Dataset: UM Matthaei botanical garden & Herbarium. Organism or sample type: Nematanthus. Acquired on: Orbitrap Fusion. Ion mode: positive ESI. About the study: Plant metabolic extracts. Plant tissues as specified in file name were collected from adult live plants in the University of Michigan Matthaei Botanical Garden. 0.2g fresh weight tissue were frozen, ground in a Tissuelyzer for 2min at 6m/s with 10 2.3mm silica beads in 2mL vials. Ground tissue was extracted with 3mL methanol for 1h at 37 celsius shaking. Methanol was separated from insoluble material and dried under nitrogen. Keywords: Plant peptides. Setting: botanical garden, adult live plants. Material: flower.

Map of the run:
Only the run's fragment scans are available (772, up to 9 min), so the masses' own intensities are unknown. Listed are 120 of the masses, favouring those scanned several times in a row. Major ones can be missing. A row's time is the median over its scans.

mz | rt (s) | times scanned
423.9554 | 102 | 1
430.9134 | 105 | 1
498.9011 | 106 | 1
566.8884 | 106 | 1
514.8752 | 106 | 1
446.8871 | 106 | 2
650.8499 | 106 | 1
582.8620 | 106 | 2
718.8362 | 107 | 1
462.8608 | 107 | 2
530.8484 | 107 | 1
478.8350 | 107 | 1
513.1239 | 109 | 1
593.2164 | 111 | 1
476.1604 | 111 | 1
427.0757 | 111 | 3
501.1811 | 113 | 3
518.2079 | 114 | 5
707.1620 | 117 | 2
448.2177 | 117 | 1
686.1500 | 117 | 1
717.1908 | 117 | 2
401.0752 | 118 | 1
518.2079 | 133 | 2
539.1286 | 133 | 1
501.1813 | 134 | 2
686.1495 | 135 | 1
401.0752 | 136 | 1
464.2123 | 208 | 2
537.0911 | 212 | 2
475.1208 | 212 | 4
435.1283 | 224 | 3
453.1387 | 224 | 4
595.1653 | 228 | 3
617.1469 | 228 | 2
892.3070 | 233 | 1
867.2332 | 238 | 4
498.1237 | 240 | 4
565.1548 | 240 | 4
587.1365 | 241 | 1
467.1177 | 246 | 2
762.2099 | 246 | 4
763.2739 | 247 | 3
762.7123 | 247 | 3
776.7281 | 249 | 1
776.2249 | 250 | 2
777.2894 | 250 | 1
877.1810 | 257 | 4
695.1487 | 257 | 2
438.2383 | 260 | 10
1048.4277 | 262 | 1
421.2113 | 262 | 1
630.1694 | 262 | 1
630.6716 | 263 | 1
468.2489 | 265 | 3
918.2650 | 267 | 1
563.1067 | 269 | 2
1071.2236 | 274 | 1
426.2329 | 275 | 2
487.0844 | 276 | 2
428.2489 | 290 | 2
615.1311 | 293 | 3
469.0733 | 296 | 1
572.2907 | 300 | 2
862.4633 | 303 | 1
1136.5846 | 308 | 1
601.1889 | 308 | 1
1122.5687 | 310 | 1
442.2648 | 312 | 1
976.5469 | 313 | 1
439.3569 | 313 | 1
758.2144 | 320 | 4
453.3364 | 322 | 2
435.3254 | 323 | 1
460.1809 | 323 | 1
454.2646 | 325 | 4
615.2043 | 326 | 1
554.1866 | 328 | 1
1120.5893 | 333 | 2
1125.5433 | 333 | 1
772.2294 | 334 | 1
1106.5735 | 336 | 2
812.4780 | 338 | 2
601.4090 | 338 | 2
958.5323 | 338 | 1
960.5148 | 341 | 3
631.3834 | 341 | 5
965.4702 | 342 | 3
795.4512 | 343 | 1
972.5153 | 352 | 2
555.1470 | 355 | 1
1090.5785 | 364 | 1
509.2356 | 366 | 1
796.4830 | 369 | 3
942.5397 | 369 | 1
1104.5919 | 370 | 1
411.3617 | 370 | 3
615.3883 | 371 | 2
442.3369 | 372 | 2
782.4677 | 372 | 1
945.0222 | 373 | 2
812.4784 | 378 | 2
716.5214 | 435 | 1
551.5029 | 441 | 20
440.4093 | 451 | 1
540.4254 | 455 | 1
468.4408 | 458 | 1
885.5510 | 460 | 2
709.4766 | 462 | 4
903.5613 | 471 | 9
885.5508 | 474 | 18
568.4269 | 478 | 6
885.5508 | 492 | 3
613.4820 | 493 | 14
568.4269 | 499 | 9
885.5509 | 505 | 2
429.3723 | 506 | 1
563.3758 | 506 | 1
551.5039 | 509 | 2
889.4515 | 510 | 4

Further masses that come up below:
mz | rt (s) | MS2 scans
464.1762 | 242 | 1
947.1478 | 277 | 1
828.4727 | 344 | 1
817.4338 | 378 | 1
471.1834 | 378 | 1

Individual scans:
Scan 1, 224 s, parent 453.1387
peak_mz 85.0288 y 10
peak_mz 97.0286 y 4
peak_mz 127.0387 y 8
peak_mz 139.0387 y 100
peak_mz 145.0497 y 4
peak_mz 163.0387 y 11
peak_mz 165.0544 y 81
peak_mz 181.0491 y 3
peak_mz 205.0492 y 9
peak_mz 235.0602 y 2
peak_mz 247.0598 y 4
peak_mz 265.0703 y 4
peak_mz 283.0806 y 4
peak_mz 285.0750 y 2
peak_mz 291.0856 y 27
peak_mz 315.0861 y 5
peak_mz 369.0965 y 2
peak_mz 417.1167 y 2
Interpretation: Tentatively Catechin 7-O-glucopyranoside, OCC1OC(Oc2cc(O)c3c(c2)OC(c2ccc(O)c(O)c2)C(O)C3)C(O)C(O)C1O or a related isomer (C21H24O11, [M+H]+). (p = 0.53). Class: Flavonoids.
Assigned peaks: 315.0861 C17H15O6+ | 291.0856 C15H15O6+ | 283.0806 C13H15O7+ | 265.0703 C13H13O6+ | 247.0598 C13H11O5+ | 205.0492 C11H9O4+ | 165.0544 C9H9O3+ | 163.0387 C9H7O3+ | 139.0387 C7H7O3+ | 127.0387 C6H7O3+ | 85.0288 C4H5O2+
Candidates for C21H24O11 [M+H]+, with the chance of each: Catechin 7-O-glucopyranoside, OCC1OC(Oc2cc(O)c3c(c2)OC(c2ccc(O)c(O)c2)C(O)C3)C(O)C(O)C1O 27% | Catechin-5-O-glucoside, OCC1OC(Oc2cc(O)cc3c2CC(O)C(c2ccc(O)c(O)c2)O3)C(O)C(O)C1O 12% | Catechin 3'-glucoside, OCC1OC(Oc2cc(C3Oc4cc(O)cc(O)c4CC3O)ccc2O)C(O)C(O)C1O 3% | none of these 58%

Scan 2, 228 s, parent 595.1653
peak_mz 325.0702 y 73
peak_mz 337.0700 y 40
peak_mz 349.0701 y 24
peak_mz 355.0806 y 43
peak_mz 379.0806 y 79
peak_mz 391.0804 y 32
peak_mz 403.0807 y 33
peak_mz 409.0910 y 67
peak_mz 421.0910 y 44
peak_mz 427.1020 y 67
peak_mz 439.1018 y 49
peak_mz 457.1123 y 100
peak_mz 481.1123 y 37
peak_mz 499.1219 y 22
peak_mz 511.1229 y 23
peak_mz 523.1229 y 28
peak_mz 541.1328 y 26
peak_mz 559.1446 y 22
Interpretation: C27H30O15, seen as [M+H]+. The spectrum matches Vicenin 2, O=c1cc(-c2ccc(O)cc2)oc2c(C3OC(CO)C(O)C(O)C3O)c(O)c(C3OC(CO)C(O)C(O)C3O)c(O)c12 (MSI level 2). (Phenylpropanoids and polyketides > Flavonoids).
Assigned peaks: 559.1446 C27H27O13+ (2 H2O lost) | 541.1328 C27H25O12+ (3 H2O lost) | 523.1229 C27H23O11+ | 511.1229 C26H23O11+ | 499.1219 C25H23O11+ | 481.1123 C25H21O10+ | 457.1123 C23H21O10+ | 427.1020 C22H19O9+ | 355.0806 C19H15O7+ | 337.0700 C19H13O6+ | 325.0702 C18H13O6+

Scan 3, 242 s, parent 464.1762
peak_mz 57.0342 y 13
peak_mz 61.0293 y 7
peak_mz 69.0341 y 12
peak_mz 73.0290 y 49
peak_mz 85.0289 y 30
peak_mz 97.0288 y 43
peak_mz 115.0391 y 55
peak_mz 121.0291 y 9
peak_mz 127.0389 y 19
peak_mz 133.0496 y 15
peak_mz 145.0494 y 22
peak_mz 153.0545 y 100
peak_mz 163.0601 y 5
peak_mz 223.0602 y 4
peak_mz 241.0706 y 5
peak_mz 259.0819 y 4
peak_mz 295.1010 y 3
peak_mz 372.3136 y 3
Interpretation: Putatively Gaultherin (C19H26O12, [M+NH4]+): COC(=O)c1ccccc1OC1OC(COC2OCC(O)C(O)C2O)C(O)C(O)C1O No standard was run, so an isomer is possible. Belongs to Organic oxygen compounds > Organooxygen compounds.
Assigned peaks: 295.1010 C11H19O9+ | 259.0819 C11H15O7+ | 241.0706 C11H13O6+ | 223.0602 C11H11O5+ | 163.0601 C6H11O5+ | 153.0545 C8H9O3+ | 145.0494 C6H9O4+ | 133.0496 C5H9O4+ | 127.0389 C6H7O3+ | 121.0291 C7H5O2+ | 115.0391 C5H7O3+ | 97.0288 C5H5O2+ | 85.0289 C4H5O2+ | 73.0290 C3H5O2+ | 69.0341 C4H5O+ | 61.0293 C2H5O2+ | 57.0342 C3H5O+

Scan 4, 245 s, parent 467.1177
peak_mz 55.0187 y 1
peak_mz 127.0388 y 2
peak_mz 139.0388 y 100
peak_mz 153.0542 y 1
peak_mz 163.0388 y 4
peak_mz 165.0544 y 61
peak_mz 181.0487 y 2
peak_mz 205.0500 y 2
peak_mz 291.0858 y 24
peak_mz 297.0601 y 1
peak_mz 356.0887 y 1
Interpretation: Tentatively Epicatechin-7-glucuronide, O=C(O)C1OC(Oc2cc(O)c3c(c2)OC(c2ccc(O)c(O)c2)C(O)C3)C(O)C(O)C1O or a related isomer (C21H22O12, [M+H]+). (p = 0.51). Class: Flavonoids.
Assigned peaks: 291.0858 C15H15O6+ | 165.0544 C9H9O3+ | 139.0388 C7H7O3+

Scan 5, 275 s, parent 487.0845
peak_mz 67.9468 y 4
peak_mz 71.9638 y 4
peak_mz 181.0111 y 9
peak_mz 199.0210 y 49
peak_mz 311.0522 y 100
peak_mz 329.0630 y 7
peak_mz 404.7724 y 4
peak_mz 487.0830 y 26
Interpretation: [M+Na]+ of C21H20O12; probably eriodictoyl-7-O-beta-D-glucopyranosiduronic acid, O=C1CC(c2ccc(O)c(O)c2)Oc2cc(OC3OC(C(=O)O)C(O)C(O)C3O)cc(O)c21 or a near isomer. (p = 0.85).
Assigned peaks: 487.0830 C21H20NaO12+ (precursor) | 329.0630 C15H14NaO7+ | 311.0522 C15H12NaO6+ | 199.0210 C6H8NaO6+ | 181.0111 C6H6NaO5+
Candidates for C21H20O12 [M+Na]+, with the chance of each: eriodictoyl-7-O-beta-D-glucopyranosiduronic acid, O=C1CC(c2ccc(O)c(O)c2)Oc2cc(OC3OC(C(=O)O)C(O)C(O)C3O)cc(O)c21 37% | O=C1c2c(O)cc(O)cc2OC(c2ccc(O)cc2)C1OC1OC(C(=O)O)C(O)C(O)C1O 14% | none of these 49%

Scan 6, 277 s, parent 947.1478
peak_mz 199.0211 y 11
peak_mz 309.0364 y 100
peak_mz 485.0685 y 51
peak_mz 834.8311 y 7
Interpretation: Tentatively Kaempferol 3-glucuronide, O=C(O)C1OC(Oc2c(-c3ccc(O)cc3)oc3cc(O)cc(O)c3c2=O)C(O)C(O)C1O or a related isomer (C21H18O12, [2M+Na]+). Another ion of the same compound would help confirm this. (p = 0.55).
Assigned peaks: 309.0364 C15H10NaO6+ | 199.0211 C6H8NaO6+

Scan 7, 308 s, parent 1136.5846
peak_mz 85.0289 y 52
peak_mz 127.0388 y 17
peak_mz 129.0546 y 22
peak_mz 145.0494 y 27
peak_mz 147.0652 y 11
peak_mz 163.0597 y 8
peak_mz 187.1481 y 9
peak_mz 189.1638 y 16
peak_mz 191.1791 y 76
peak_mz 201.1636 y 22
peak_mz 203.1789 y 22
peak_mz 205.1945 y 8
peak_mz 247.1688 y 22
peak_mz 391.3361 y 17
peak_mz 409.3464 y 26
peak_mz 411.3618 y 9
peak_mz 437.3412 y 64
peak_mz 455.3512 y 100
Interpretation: Tentatively Lablaboside B, CC1OC(OC2C(OC3C(OC4CCC5(C)C(CCC6(C)C5CC=C5C7CC(C)(C)CCC7(C(=O)OC7OC(CO)C(O)C(O)C7O)CCC56C)C4(C)CO)OC(C(=O)O)C(O)C3O)OC(CO)C(O)C2O)C(O)C(O)C1O or a related isomer (C54H86O24, [M+NH4]+). (p = 0.52). Class: Prenol lipids.
Assigned peaks: 455.3512 C30H47O3+ | 437.3412 C30H45O2+ | 411.3618 C29H47O+ | 409.3464 C29H45O+ | 391.3361 C29H43+ | 247.1688 C16H23O2+ | 205.1945 C15H25+ | 203.1789 C15H23+ | 201.1636 C15H21+ | 191.1791 C14H23+ | 189.1638 C14H21+ | 187.1481 C14H19+ | 163.0597 C6H11O5+ | 147.0652 C6H11O4+ | 145.0494 C6H9O4+ | 129.0546 C6H9O3+ | 127.0388 C6H7O3+ | 85.0289 C4H5O2+

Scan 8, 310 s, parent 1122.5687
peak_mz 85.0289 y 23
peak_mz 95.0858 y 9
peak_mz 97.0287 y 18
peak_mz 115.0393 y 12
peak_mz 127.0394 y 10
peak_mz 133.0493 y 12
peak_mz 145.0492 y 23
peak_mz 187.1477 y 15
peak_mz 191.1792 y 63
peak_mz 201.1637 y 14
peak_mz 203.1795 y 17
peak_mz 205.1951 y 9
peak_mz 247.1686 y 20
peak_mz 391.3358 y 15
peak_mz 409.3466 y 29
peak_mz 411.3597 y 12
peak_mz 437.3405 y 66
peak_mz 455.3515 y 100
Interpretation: Tentatively CC1(C)CCC2(C(=O)OC3OCC(O)C(OC4OC(CO)C(O)C(O)C4O)C3O)C(O)CC3(C)C(=CCC4C5(C)CCC(OC6OC(C(=O)O)C(O)C(O)C6OC6OC(CO)C(O)C(O)C6O)C(C)(C)C5CCC43C)C2C1 or a related isomer (C53H84O24, [M+NH4]+). (p = 0.52). Class: Prenol lipids.
Assigned peaks: 455.3515 C30H47O3+ | 437.3405 C30H45O2+ | 411.3597 C29H47O+ | 409.3466 C29H45O+ | 391.3358 C29H43+ | 247.1686 C16H23O2+ | 205.1951 C15H25+ | 203.1795 C15H23+ | 201.1637 C15H21+ | 191.1792 C14H23+ | 187.1477 C14H19+ | 145.0492 C6H9O4+ | 133.0493 C5H9O4+ | 127.0394 C6H7O3+ | 115.0393 C5H7O3+ | 97.0287 C5H5O2+ | 95.0858 C7H11+ | 85.0289 C4H5O2+

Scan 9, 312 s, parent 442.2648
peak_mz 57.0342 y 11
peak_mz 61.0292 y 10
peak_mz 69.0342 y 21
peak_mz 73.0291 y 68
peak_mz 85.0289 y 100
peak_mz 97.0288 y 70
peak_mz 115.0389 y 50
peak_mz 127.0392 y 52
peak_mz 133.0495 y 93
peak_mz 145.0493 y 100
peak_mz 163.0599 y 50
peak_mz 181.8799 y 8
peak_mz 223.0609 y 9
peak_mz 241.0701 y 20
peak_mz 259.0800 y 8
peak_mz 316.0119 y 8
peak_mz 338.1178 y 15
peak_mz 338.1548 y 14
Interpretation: [M+NH4]+ of 2-octoxy-6-[[(2S,3R,4S,5R)-3,4,5-trihydroxyoxan-2-yl]oxymethyl]oxane-3,4,5-triol (C19H36O10); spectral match. CCCCCCCCOC1OC(COC2OCC(O)C(O)C2O)C(O)C(O)C1O Isomers are not excluded. Class: Fatty Acyls.
Assigned peaks: 241.0701 C11H13O6+ | 223.0609 C11H11O5+ | 163.0599 C6H11O5+ | 145.0493 C6H9O4+ | 133.0495 C5H9O4+ | 127.0392 C6H7O3+ | 115.0389 C5H7O3+ | 97.0288 C5H5O2+ | 85.0289 C4H5O2+ | 73.0291 C3H5O2+ | 69.0342 C4H5O+ | 61.0292 C2H5O2+ | 57.0342 C3H5O+

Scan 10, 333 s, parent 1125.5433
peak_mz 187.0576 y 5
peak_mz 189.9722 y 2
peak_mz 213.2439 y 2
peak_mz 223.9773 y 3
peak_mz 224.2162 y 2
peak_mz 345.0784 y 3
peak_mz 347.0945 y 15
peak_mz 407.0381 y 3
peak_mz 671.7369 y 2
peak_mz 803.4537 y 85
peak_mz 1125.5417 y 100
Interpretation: Tentatively Glycoside st-j, CC1OC(OC2C(CO)OC(OCC3OC(OC(=O)C45CCC(C)(C)CC4C4=CCC6C7(C)CCC(OC8OC(C(=O)O)C(O)C(O)C8O)C(C)(C)C7CCC6(C)C4(C)CC5)C(O)C(O)C3O)C(O)C2O)C(O)C(O)C1O or a related isomer (C54H86O23, [M+Na]+). (p = 0.52). Class: Prenol lipids.
Assigned peaks: 1125.5417 C54H86NaO23+ (precursor) | 347.0945 C12H20NaO10+ | 187.0576 C6H12NaO5+

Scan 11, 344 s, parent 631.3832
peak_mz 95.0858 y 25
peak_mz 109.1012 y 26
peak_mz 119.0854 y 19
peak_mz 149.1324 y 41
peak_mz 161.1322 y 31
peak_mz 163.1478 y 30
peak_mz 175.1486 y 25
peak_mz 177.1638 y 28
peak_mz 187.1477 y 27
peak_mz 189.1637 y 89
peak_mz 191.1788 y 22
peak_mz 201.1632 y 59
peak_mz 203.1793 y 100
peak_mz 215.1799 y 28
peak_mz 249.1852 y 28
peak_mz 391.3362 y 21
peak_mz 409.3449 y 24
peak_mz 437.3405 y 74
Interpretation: Tentatively CC1(C)CCC2(C(=O)O)CCC3(C)C(=CCC4C5(C)CCC(OC6OC(C(=O)O)C(O)C(O)C6O)C(C)(CO)C5CCC43C)C2C1 or a related isomer (C36H56O10, [M+H-H2O]+). (p = 0.58).
Assigned peaks: 437.3405 C30H45O2+ | 409.3449 C29H45O+ | 391.3362 C29H43+ | 249.1852 C16H25O2+ | 215.1799 C16H23+ | 203.1793 C15H23+ | 201.1632 C15H21+ | 191.1788 C14H23+ | 189.1637 C14H21+ | 187.1477 C14H19+ | 177.1638 C13H21+ | 175.1486 C13H19+ | 163.1478 C12H19+ | 161.1322 C12H17+ | 149.1324 C11H17+ | 119.0854 C9H11+ | 109.1012 C8H13+ | 95.0858 C7H11+
Candidates for C36H56O10 [M+H-H2O]+, with the chance of each: CC1(C)CCC2(C(=O)O)CCC3(C)C(=CCC4C5(C)CCC(OC6OC(C(=O)O)C(O)C(O)C6O)C(C)(CO)C5CCC43C)C2C1 14% | none of these 86%

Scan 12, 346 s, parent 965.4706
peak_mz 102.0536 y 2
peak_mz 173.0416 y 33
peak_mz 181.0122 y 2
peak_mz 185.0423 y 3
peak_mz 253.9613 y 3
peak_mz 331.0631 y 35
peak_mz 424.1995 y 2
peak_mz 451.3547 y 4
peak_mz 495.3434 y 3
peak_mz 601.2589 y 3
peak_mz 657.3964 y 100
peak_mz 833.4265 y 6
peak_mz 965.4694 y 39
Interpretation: Tentatively CC1(C)CCC2(C(=O)OC3OC(CO)C(O)C(O)C3O)CCC3(C)C(=CCC4C5(C)CCC(OC6OC(C(=O)O)C(O)C(OC7OCC(O)C(O)C7O)C6O)C(C)(CO)C5CCC43C)C2C1 or a related isomer (C47H74O19, [M+Na]+). (p = 0.52). Class: Prenol lipids.
Assigned peaks: 965.4694 C47H74NaO19+ (precursor) | 833.4265 C42H66NaO15+ | 331.0631 C11H16NaO10+ | 173.0416 C5H10NaO5+

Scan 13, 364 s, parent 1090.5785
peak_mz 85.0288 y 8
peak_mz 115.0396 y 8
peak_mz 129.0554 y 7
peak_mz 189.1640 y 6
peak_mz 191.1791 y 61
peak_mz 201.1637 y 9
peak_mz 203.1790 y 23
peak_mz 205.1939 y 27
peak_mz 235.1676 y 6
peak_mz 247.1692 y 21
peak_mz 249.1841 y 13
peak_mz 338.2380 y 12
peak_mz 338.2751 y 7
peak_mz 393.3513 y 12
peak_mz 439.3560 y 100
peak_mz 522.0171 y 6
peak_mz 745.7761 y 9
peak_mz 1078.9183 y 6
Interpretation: Level 3: C53H84O22 | [M+NH4]+ | CC1OC(OC2C(O)COC(OC3C(OC4CCC5(C)C(CCC6(C)C5CC=C5C7CC(C)(C)CCC7(C(=O)OC7OC(CO)C(O)C(O)C7O)CCC56C)C4(C)C)OC(C(=O)O)C(O)C3O)C2O)C(O)C(O)C1O or isomer. (Prenol lipids).
Assigned peaks: 439.3560 C30H47O2+ | 393.3513 C29H45+ | 247.1692 C16H23O2+ | 205.1939 C15H25+ | 203.1790 C15H23+ | 191.1791 C14H23+ | 129.0554 C6H9O3+ | 115.0396 C5H7O3+ | 85.0288 C4H5O2+

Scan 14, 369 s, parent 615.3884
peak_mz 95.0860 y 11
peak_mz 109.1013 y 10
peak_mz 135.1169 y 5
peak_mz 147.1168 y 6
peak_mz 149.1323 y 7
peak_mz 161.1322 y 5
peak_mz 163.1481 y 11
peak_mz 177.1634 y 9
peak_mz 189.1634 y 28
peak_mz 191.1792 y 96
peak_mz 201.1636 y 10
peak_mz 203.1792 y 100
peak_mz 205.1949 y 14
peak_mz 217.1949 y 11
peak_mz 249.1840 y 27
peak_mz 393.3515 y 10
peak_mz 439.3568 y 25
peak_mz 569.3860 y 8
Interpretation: Tentatively Calenduloside E, CC1(C)CCC2(C(=O)O)CCC3(C)C(=CCC4C5(C)CCC(OC6OC(C(=O)O)C(O)C(O)C6O)C(C)(C)C5CCC43C)C2C1 or a related isomer (C36H56O9, [M+H-H2O]+). (p = 0.59).
Assigned peaks: 569.3860 C35H53O6+ (CH2O2 lost) | 439.3568 C30H47O2+ | 393.3515 C29H45+ | 249.1840 C16H25O2+ | 217.1949 C16H25+ | 205.1949 C15H25+ | 203.1792 C15H23+ | 201.1636 C15H21+ | 191.1792 C14H23+ | 189.1634 C14H21+ | 177.1634 C13H21+ | 163.1481 C12H19+ | 161.1322 C12H17+ | 149.1323 C11H17+ | 147.1168 C11H15+ | 135.1169 C10H15+ | 109.1013 C8H13+ | 95.0860 C7H11+

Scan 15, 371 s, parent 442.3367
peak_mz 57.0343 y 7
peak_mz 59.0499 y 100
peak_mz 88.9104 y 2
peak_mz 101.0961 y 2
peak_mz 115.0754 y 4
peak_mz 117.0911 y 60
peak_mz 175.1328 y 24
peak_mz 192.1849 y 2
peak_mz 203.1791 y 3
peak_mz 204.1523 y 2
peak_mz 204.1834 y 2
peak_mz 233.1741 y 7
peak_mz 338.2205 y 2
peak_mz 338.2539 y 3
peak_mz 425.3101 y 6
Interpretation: [M+NH4]+ of C21H44O8, probably PPG (7), CC(O)COC(C)COC(C)COC(C)COC(C)COC(C)COC(C)CO. (p = 0.86). Class: Organooxygen compounds.
Assigned peaks: 425.3101 C21H45O8+ (NH3 lost) | 233.1741 C12H25O4+ | 175.1328 C9H19O3+ | 117.0911 C6H13O2+ | 59.0499 C3H7O+ | 57.0343 C3H5O+
Candidates for C21H44O8 [M+NH4]+, with the chance of each: PPG (7), CC(O)COC(C)COC(C)COC(C)COC(C)COC(C)COC(C)CO 86% | CC(O)COCC(C)OCC(C)OCC(C)OCC(C)OCC(C)OCC(C)O 3% | none of these 11%

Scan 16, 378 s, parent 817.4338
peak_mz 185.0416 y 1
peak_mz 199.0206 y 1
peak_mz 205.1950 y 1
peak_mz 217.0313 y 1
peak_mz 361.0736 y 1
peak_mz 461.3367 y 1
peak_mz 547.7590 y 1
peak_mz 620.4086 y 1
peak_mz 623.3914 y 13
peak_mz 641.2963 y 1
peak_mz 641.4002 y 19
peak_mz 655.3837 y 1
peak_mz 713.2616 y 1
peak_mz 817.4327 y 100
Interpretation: [M+Na]+ of C42H66O14; probably Wedelin, CC1(C)CCC2(C(=O)OC3OC(CO)C(O)C(O)C3O)CCC3(C)C(=CCC4C5(C)CCC(OC6OC(C(=O)O)C(O)C(O)C6O)C(C)(C)C5CCC43C)C2C1 or a near isomer. (p = 0.74). Class: Prenol lipids.
Assigned peaks: 817.4327 C42H66NaO14+ (precursor) | 641.4002 C36H58NaO8+ | 461.3367 C30H46NaO2+ | 361.0736 C12H18NaO11+ | 217.0313 C6H10NaO7+ | 199.0206 C6H8NaO6+ | 185.0416 C6H10NaO5+
Candidates for C42H66O14 [M+Na]+, with the chance of each: Wedelin, CC1(C)CCC2(C(=O)OC3OC(CO)C(O)C(O)C3O)CCC3(C)C(=CCC4C5(C)CCC(OC6OC(C(=O)O)C(O)C(O)C6O)C(C)(C)C5CCC43C)C2C1 7% | CC1CCC2(C(=O)OC3OC(CO)C(O)C(O)C3O)CCC3(C)C(=CCC4C5(C)CCC(OC6OC(C(=O)O)C(O)C(O)C6O)C(C)(C)C5CCC43C)C2C1C 4% | none of these 89%

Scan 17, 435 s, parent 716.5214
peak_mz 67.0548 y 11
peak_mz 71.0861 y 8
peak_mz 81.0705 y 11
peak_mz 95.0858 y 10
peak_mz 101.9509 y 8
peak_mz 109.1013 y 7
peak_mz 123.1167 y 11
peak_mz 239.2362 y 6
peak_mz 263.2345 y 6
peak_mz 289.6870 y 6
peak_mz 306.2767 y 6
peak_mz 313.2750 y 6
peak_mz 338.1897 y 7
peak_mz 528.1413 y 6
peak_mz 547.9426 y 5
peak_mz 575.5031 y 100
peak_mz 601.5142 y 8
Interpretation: [M+H]+ of PE 34:2, C39H74NO8P (rule-based lipid annotation).
Assigned peaks: 575.5031 C37H67O4+ | 313.2750 C19H37O3+ | 239.2362 C16H31O+ | 123.1167 C9H15+ | 109.1013 C8H13+ | 95.0858 C7H11+ | 81.0705 C6H9+ | 71.0861 C5H11+ | 67.0548 C5H7+

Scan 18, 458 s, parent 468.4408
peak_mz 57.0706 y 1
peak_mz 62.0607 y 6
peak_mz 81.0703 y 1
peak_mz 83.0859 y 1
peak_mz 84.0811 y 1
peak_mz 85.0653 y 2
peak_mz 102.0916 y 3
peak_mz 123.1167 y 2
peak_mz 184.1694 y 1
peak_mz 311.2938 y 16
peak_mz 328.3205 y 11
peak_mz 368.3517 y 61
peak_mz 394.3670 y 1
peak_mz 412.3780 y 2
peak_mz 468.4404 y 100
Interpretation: [M+H]+ of C29H57NO3; probably CCCCCCCCCCCCCCCCCC(=O)OCCN1C(C)(C)CC(O)CC1(C)C or a near isomer. (p = 0.71). Class: Fatty Acyls.
Assigned peaks: 468.4404 C29H58NO3+ (precursor) | 368.3517 C23H46NO2+ | 328.3205 C20H42NO2+ | 311.2938 C20H39O2+ | 123.1167 C9H15+ | 102.0916 C5H12NO+ | 62.0607 C2H8NO+

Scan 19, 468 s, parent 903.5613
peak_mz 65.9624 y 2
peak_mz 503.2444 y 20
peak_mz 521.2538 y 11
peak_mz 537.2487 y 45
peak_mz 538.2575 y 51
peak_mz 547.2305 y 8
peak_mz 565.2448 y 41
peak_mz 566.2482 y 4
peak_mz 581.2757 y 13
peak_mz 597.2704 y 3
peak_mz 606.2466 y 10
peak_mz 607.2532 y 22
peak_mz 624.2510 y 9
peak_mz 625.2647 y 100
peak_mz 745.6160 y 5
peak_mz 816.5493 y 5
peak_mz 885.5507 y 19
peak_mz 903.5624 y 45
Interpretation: Tentatively C=Cc1c(C)c2cc3nc(c4c5nc(cc6[nH]c(cc1[nH]2)c(C)c6CC)C(C)=C5C(=O)OC4(O)C(=O)OC)C(CCC(=O)OCC=C(C)CCCC(C)CCCC(C)CCCC(C)C)C3C or a related isomer (C55H74N4O7, [M+H]+). (p = 0.63). Class: Tetrapyrroles and derivatives.
Assigned peaks: 903.5624 C55H75N4O7+ (precursor) | 885.5507 C55H73N4O6+ (H2O lost) | 625.2647 C35H37N4O7+ | 607.2532 C35H35N4O6+ | 606.2466 C37H36NO7+ | 581.2757 C34H37N4O5+ | 565.2448 C33H33N4O5+ | 538.2575 C34H36NO5+ | 537.2487 C32H33N4O4+

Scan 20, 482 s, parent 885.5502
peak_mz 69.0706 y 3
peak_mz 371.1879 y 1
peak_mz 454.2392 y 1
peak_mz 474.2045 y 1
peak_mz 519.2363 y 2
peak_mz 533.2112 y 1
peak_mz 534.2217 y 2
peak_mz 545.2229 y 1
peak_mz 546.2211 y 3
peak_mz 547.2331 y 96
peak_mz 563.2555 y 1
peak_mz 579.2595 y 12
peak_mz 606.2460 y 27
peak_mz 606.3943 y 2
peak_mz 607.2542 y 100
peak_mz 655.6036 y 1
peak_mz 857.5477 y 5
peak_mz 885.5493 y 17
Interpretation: This mass peaks at the same time as that of scan 19, and together they fit one molecule, C55H74N4O7, as [M+H]+ there and [M+H-H2O]+ here. From this scan alone: Tentatively Pheophytin-b, C=Cc1c(C)c2cc3nc(c4c5[nH]c(cc6nc(cc1[nH]2)C(C=O)=C6CC)c(C)c5C(=O)C4C(=O)OC)C(CCC(=O)OCC=C(C)CCCC(C)CCCC(C)CCCC(C)C)C3C or a related isomer (C55H72N4O6, [M+H]+). (p = 0.67). Class: Tetrapyrroles and derivatives.
Assigned peaks: 885.5493 C55H73N4O6+ (precursor) | 607.2542 C35H35N4O6+ | 606.2460 C35H34N4O6+• | 579.2595 C34H35N4O5+ | 547.2331 C33H31N4O4+

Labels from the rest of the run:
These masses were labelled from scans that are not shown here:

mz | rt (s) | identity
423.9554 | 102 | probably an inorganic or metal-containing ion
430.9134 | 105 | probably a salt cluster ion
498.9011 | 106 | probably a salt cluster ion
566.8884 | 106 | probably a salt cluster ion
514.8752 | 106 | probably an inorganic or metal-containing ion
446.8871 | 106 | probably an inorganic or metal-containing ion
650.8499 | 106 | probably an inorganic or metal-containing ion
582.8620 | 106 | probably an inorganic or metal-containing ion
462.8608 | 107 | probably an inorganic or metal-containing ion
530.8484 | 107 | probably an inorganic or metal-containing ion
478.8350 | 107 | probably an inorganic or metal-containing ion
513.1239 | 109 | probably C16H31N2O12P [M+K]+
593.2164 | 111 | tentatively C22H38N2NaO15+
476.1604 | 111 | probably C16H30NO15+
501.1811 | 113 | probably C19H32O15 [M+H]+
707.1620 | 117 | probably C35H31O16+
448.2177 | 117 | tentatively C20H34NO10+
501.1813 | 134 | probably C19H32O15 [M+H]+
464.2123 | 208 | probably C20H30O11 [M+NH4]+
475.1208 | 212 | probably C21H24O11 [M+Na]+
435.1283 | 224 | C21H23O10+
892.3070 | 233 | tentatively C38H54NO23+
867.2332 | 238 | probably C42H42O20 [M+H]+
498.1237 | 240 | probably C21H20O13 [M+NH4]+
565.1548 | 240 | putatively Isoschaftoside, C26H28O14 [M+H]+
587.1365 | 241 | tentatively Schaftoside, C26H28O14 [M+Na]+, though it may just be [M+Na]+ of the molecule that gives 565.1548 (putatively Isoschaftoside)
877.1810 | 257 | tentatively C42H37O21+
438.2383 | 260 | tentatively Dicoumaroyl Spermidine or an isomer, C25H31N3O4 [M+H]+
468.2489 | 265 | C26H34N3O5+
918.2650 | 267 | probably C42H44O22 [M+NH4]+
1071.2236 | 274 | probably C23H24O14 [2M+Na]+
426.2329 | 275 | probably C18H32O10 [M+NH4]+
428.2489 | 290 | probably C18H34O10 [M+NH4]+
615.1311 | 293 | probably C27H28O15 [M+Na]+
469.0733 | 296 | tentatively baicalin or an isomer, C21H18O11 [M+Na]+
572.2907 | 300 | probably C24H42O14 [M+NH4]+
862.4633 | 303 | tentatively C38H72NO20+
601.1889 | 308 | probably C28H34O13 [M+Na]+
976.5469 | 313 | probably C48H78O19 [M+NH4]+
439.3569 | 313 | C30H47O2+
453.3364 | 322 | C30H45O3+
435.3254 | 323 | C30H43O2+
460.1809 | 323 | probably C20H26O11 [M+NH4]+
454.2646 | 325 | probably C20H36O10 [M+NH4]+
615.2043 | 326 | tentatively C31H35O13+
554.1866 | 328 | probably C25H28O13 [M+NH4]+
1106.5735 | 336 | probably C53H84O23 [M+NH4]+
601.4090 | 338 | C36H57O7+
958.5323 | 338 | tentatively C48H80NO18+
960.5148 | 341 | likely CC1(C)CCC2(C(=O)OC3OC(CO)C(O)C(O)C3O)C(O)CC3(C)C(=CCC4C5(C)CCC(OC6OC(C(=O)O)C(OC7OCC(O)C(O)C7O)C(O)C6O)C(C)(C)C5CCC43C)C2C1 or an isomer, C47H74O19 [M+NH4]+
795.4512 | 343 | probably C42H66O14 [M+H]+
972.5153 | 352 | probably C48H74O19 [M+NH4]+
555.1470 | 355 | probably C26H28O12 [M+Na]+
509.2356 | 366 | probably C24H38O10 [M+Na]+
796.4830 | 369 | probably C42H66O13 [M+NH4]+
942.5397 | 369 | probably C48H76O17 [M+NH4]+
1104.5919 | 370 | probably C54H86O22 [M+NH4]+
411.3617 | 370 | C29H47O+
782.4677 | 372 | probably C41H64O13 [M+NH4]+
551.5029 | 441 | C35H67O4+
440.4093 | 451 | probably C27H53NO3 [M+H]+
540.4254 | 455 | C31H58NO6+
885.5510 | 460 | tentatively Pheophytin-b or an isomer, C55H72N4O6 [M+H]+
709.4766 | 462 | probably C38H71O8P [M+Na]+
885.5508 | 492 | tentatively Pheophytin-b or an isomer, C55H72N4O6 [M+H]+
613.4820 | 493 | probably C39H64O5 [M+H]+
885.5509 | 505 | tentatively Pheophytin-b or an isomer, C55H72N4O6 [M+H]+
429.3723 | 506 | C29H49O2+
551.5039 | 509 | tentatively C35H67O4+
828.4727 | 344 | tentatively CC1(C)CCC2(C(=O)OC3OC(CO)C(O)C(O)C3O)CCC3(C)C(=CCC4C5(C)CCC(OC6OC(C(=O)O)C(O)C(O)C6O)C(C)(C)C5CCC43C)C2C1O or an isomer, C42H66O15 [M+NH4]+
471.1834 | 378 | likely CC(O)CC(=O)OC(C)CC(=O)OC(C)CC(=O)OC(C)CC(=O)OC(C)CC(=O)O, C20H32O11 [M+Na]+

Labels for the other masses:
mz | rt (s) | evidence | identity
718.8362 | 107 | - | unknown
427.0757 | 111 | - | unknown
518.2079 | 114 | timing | probably [M+NH4]+ of the molecule that gives 501.1811 (C19H32O15)
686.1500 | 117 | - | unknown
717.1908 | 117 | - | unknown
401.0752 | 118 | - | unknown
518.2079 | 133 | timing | probably [M+NH4]+ of the molecule that gives 501.1813 (C19H32O15)
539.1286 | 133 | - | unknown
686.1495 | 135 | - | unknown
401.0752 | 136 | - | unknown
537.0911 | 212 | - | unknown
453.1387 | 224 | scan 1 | tentatively Catechin 7-O-glucopyranoside or an isomer, C21H24O11 [M+H]+
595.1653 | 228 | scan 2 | putatively Vicenin 2, C27H30O15 [M+H]+
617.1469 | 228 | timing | probably [M+Na]+ of the molecule that gives 595.1653 (putatively Vicenin 2)
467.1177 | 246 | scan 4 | tentatively Epicatechin-7-glucuronide or an isomer, C21H22O12 [M+H]+
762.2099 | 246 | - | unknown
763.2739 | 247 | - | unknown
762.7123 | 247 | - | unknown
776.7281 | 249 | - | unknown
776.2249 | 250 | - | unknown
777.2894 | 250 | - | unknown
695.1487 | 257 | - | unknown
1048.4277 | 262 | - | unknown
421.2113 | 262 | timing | probably [M+H-NH3]+ of the molecule that gives 438.2383 (tentatively Dicoumaroyl Spermidine or an isomer)
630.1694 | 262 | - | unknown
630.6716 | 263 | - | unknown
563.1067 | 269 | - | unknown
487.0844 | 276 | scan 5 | likely eriodictoyl-7-O-beta-D-glucopyranosiduronic acid or an isomer, C21H20O12 [M+Na]+
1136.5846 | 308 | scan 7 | tentatively Lablaboside B or an isomer, C54H86O24 [M+NH4]+
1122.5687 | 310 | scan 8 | tentatively CC1(C)CCC2(C(=O)OC3OCC(O)C(OC4OC(CO)C(O)C(O)C4O)C3O)C(O)CC3(C)C(=CCC4C5(C)CCC(OC6OC(C(=O)O)C(O)C(O)C6OC6OC(CO)C(O)C(O)C6O)C(C)(C)C5CCC43C)C2C1 or an isomer, C53H84O24 [M+NH4]+
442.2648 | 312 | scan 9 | putatively 2-octoxy-6-[[(2S,3R,4S,5R)-3,4,5-trihydroxyoxan-2-yl]oxymethyl]oxane-3,4,5-triol or an isomer, C19H36O10 [M+NH4]+
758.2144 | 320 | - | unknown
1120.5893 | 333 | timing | probably [M+NH4]+ of the molecule that gives 1125.5433 (tentatively Glycoside st-j or an isomer)
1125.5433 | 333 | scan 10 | tentatively Glycoside st-j or an isomer, C54H86O23 [M+Na]+
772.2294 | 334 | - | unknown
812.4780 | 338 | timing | probably [M+NH4]+ of the molecule that gives 795.4512 (C42H66O14)
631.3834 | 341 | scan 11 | tentatively CC1(C)CCC2(C(=O)O)CCC3(C)C(=CCC4C5(C)CCC(OC6OC(C(=O)O)C(O)C(O)C6O)C(C)(CO)C5CCC43C)C2C1 or an isomer, C36H56O10 [M+H-H2O]+
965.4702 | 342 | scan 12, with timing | tentatively CC1(C)CCC2(C(=O)OC3OC(CO)C(O)C(O)C3O)CCC3(C)C(=CCC4C5(C)CCC(OC6OC(C(=O)O)C(O)C(OC7OCC(O)C(O)C7O)C6O)C(C)(CO)C5CCC43C)C2C1 or an isomer, C47H74O19 [M+Na]+, though it may just be [M+Na]+ of the molecule that gives 960.5148 (C47H74O19)
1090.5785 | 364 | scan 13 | tentatively CC1OC(OC2C(O)COC(OC3C(OC4CCC5(C)C(CCC6(C)C5CC=C5C7CC(C)(C)CCC7(C(=O)OC7OC(CO)C(O)C(O)C7O)CCC56C)C4(C)C)OC(C(=O)O)C(O)C3O)C2O)C(O)C(O)C1O or an isomer, C53H84O22 [M+NH4]+
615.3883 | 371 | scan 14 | tentatively Calenduloside E or an isomer, C36H56O9 [M+H-H2O]+
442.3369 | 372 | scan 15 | likely PPG (7), C21H44O8 [M+NH4]+, usually a lab contaminant
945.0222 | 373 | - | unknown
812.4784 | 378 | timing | probably [M+NH4]+ of the molecule that gives 817.4338 (likely Wedelin or an isomer)
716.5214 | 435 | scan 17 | PE 34:2, C39H74NO8P [M+H]+
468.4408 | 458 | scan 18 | likely CCCCCCCCCCCCCCCCCC(=O)OCCN1C(C)(C)CC(O)CC1(C)C or an isomer, C29H57NO3 [M+H]+, usually a lab contaminant
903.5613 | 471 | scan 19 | tentatively C=Cc1c(C)c2cc3nc(c4c5nc(cc6[nH]c(cc1[nH]2)c(C)c6CC)C(C)=C5C(=O)OC4(O)C(=O)OC)C(CCC(=O)OCC=C(C)CCCC(C)CCCC(C)CCCC(C)C)C3C or an isomer, C55H74N4O7 [M+H]+
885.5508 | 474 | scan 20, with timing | tentatively Pheophytin-b or an isomer, C55H72N4O6 [M+H]+, though it may just be [M+H-H2O]+ of the molecule that gives 903.5613 (C55H74N4O7)
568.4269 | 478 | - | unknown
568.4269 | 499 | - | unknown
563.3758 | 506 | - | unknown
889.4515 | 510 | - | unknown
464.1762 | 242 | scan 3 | putatively Gaultherin or an isomer, C19H26O12 [M+NH4]+
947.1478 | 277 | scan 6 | tentatively Kaempferol 3-glucuronide or an isomer, C21H18O12 [2M+Na]+
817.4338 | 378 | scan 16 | likely Wedelin or an isomer, C42H66O14 [M+Na]+

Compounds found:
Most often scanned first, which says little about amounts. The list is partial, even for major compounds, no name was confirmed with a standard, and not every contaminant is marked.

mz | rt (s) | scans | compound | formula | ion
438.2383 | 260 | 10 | tentatively Dicoumaroyl Spermidine or an isomer | C25H31N3O4 | [M+H]+
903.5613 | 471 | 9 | tentatively C=Cc1c(C)c2cc3nc(c4c5nc(cc6[nH]c(cc1[nH]2)c(C)c6CC)C(C)=C5C(=O)OC4(O)C(=O)OC)C(CCC(=O)OCC=C(C)CCCC(C)CCCC(C)CCCC(C)C)C3C or an isomer | C55H74N4O7 | [M+H]+
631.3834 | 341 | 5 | tentatively CC1(C)CCC2(C(=O)O)CCC3(C)C(=CCC4C5(C)CCC(OC6OC(C(=O)O)C(O)C(O)C6O)C(C)(CO)C5CCC43C)C2C1 or an isomer | C36H56O10 | [M+H-H2O]+
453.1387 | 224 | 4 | tentatively Catechin 7-O-glucopyranoside or an isomer | C21H24O11 | [M+H]+
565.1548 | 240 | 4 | putatively Isoschaftoside | C26H28O14 | [M+H]+
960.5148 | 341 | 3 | likely CC1(C)CCC2(C(=O)OC3OC(CO)C(O)C(O)C3O)C(O)CC3(C)C(=CCC4C5(C)CCC(OC6OC(C(=O)O)C(OC7OCC(O)C(O)C7O)C(O)C6O)C(C)(C)C5CCC43C)C2C1 or an isomer | C47H74O19 | [M+NH4]+
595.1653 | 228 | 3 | putatively Vicenin 2 | C27H30O15 | [M+H]+
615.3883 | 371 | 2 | tentatively Calenduloside E or an isomer | C36H56O9 | [M+H-H2O]+
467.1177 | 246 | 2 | tentatively Epicatechin-7-glucuronide or an isomer | C21H22O12 | [M+H]+
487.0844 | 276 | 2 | likely eriodictoyl-7-O-beta-D-glucopyranosiduronic acid or an isomer | C21H20O12 | [M+Na]+
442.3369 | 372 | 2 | likely PPG (7), usually a lab contaminant | C21H44O8 | [M+NH4]+
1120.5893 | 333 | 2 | tentatively Glycoside st-j or an isomer | C54H86O23 | probably [M+NH4]+
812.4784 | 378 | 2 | likely Wedelin or an isomer | C42H66O14 | probably [M+NH4]+
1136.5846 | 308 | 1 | tentatively Lablaboside B or an isomer | C54H86O24 | [M+NH4]+
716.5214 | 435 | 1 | PE 34:2 | C39H74NO8P | [M+H]+
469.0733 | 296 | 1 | tentatively baicalin or an isomer | C21H18O11 | [M+Na]+
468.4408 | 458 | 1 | likely CCCCCCCCCCCCCCCCCC(=O)OCCN1C(C)(C)CC(O)CC1(C)C or an isomer, usually a lab contaminant | C29H57NO3 | [M+H]+
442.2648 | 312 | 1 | putatively 2-octoxy-6-[[(2S,3R,4S,5R)-3,4,5-trihydroxyoxan-2-yl]oxymethyl]oxane-3,4,5-triol or an isomer | C19H36O10 | [M+NH4]+
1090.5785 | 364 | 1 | tentatively CC1OC(OC2C(O)COC(OC3C(OC4CCC5(C)C(CCC6(C)C5CC=C5C7CC(C)(C)CCC7(C(=O)OC7OC(CO)C(O)C(O)C7O)CCC56C)C4(C)C)OC(C(=O)O)C(O)C3O)C2O)C(O)C(O)C1O or an isomer | C53H84O22 | [M+NH4]+
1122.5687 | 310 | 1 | tentatively CC1(C)CCC2(C(=O)OC3OCC(O)C(OC4OC(CO)C(O)C(O)C4O)C3O)C(O)CC3(C)C(=CCC4C5(C)CCC(OC6OC(C(=O)O)C(O)C(O)C6OC6OC(CO)C(O)C(O)C6O)C(C)(C)C5CCC43C)C2C1 or an isomer | C53H84O24 | [M+NH4]+
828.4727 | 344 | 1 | tentatively CC1(C)CCC2(C(=O)OC3OC(CO)C(O)C(O)C3O)CCC3(C)C(=CCC4C5(C)CCC(OC6OC(C(=O)O)C(O)C(O)C6O)C(C)(C)C5CCC43C)C2C1O or an isomer | C42H66O15 | [M+NH4]+
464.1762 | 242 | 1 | putatively Gaultherin or an isomer | C19H26O12 | [M+NH4]+
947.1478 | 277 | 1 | tentatively Kaempferol 3-glucuronide or an isomer | C21H18O12 | [2M+Na]+
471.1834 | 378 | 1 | likely CC(O)CC(=O)OC(C)CC(=O)OC(C)CC(=O)OC(C)CC(=O)OC(C)CC(=O)O | C20H32O11 | [M+Na]+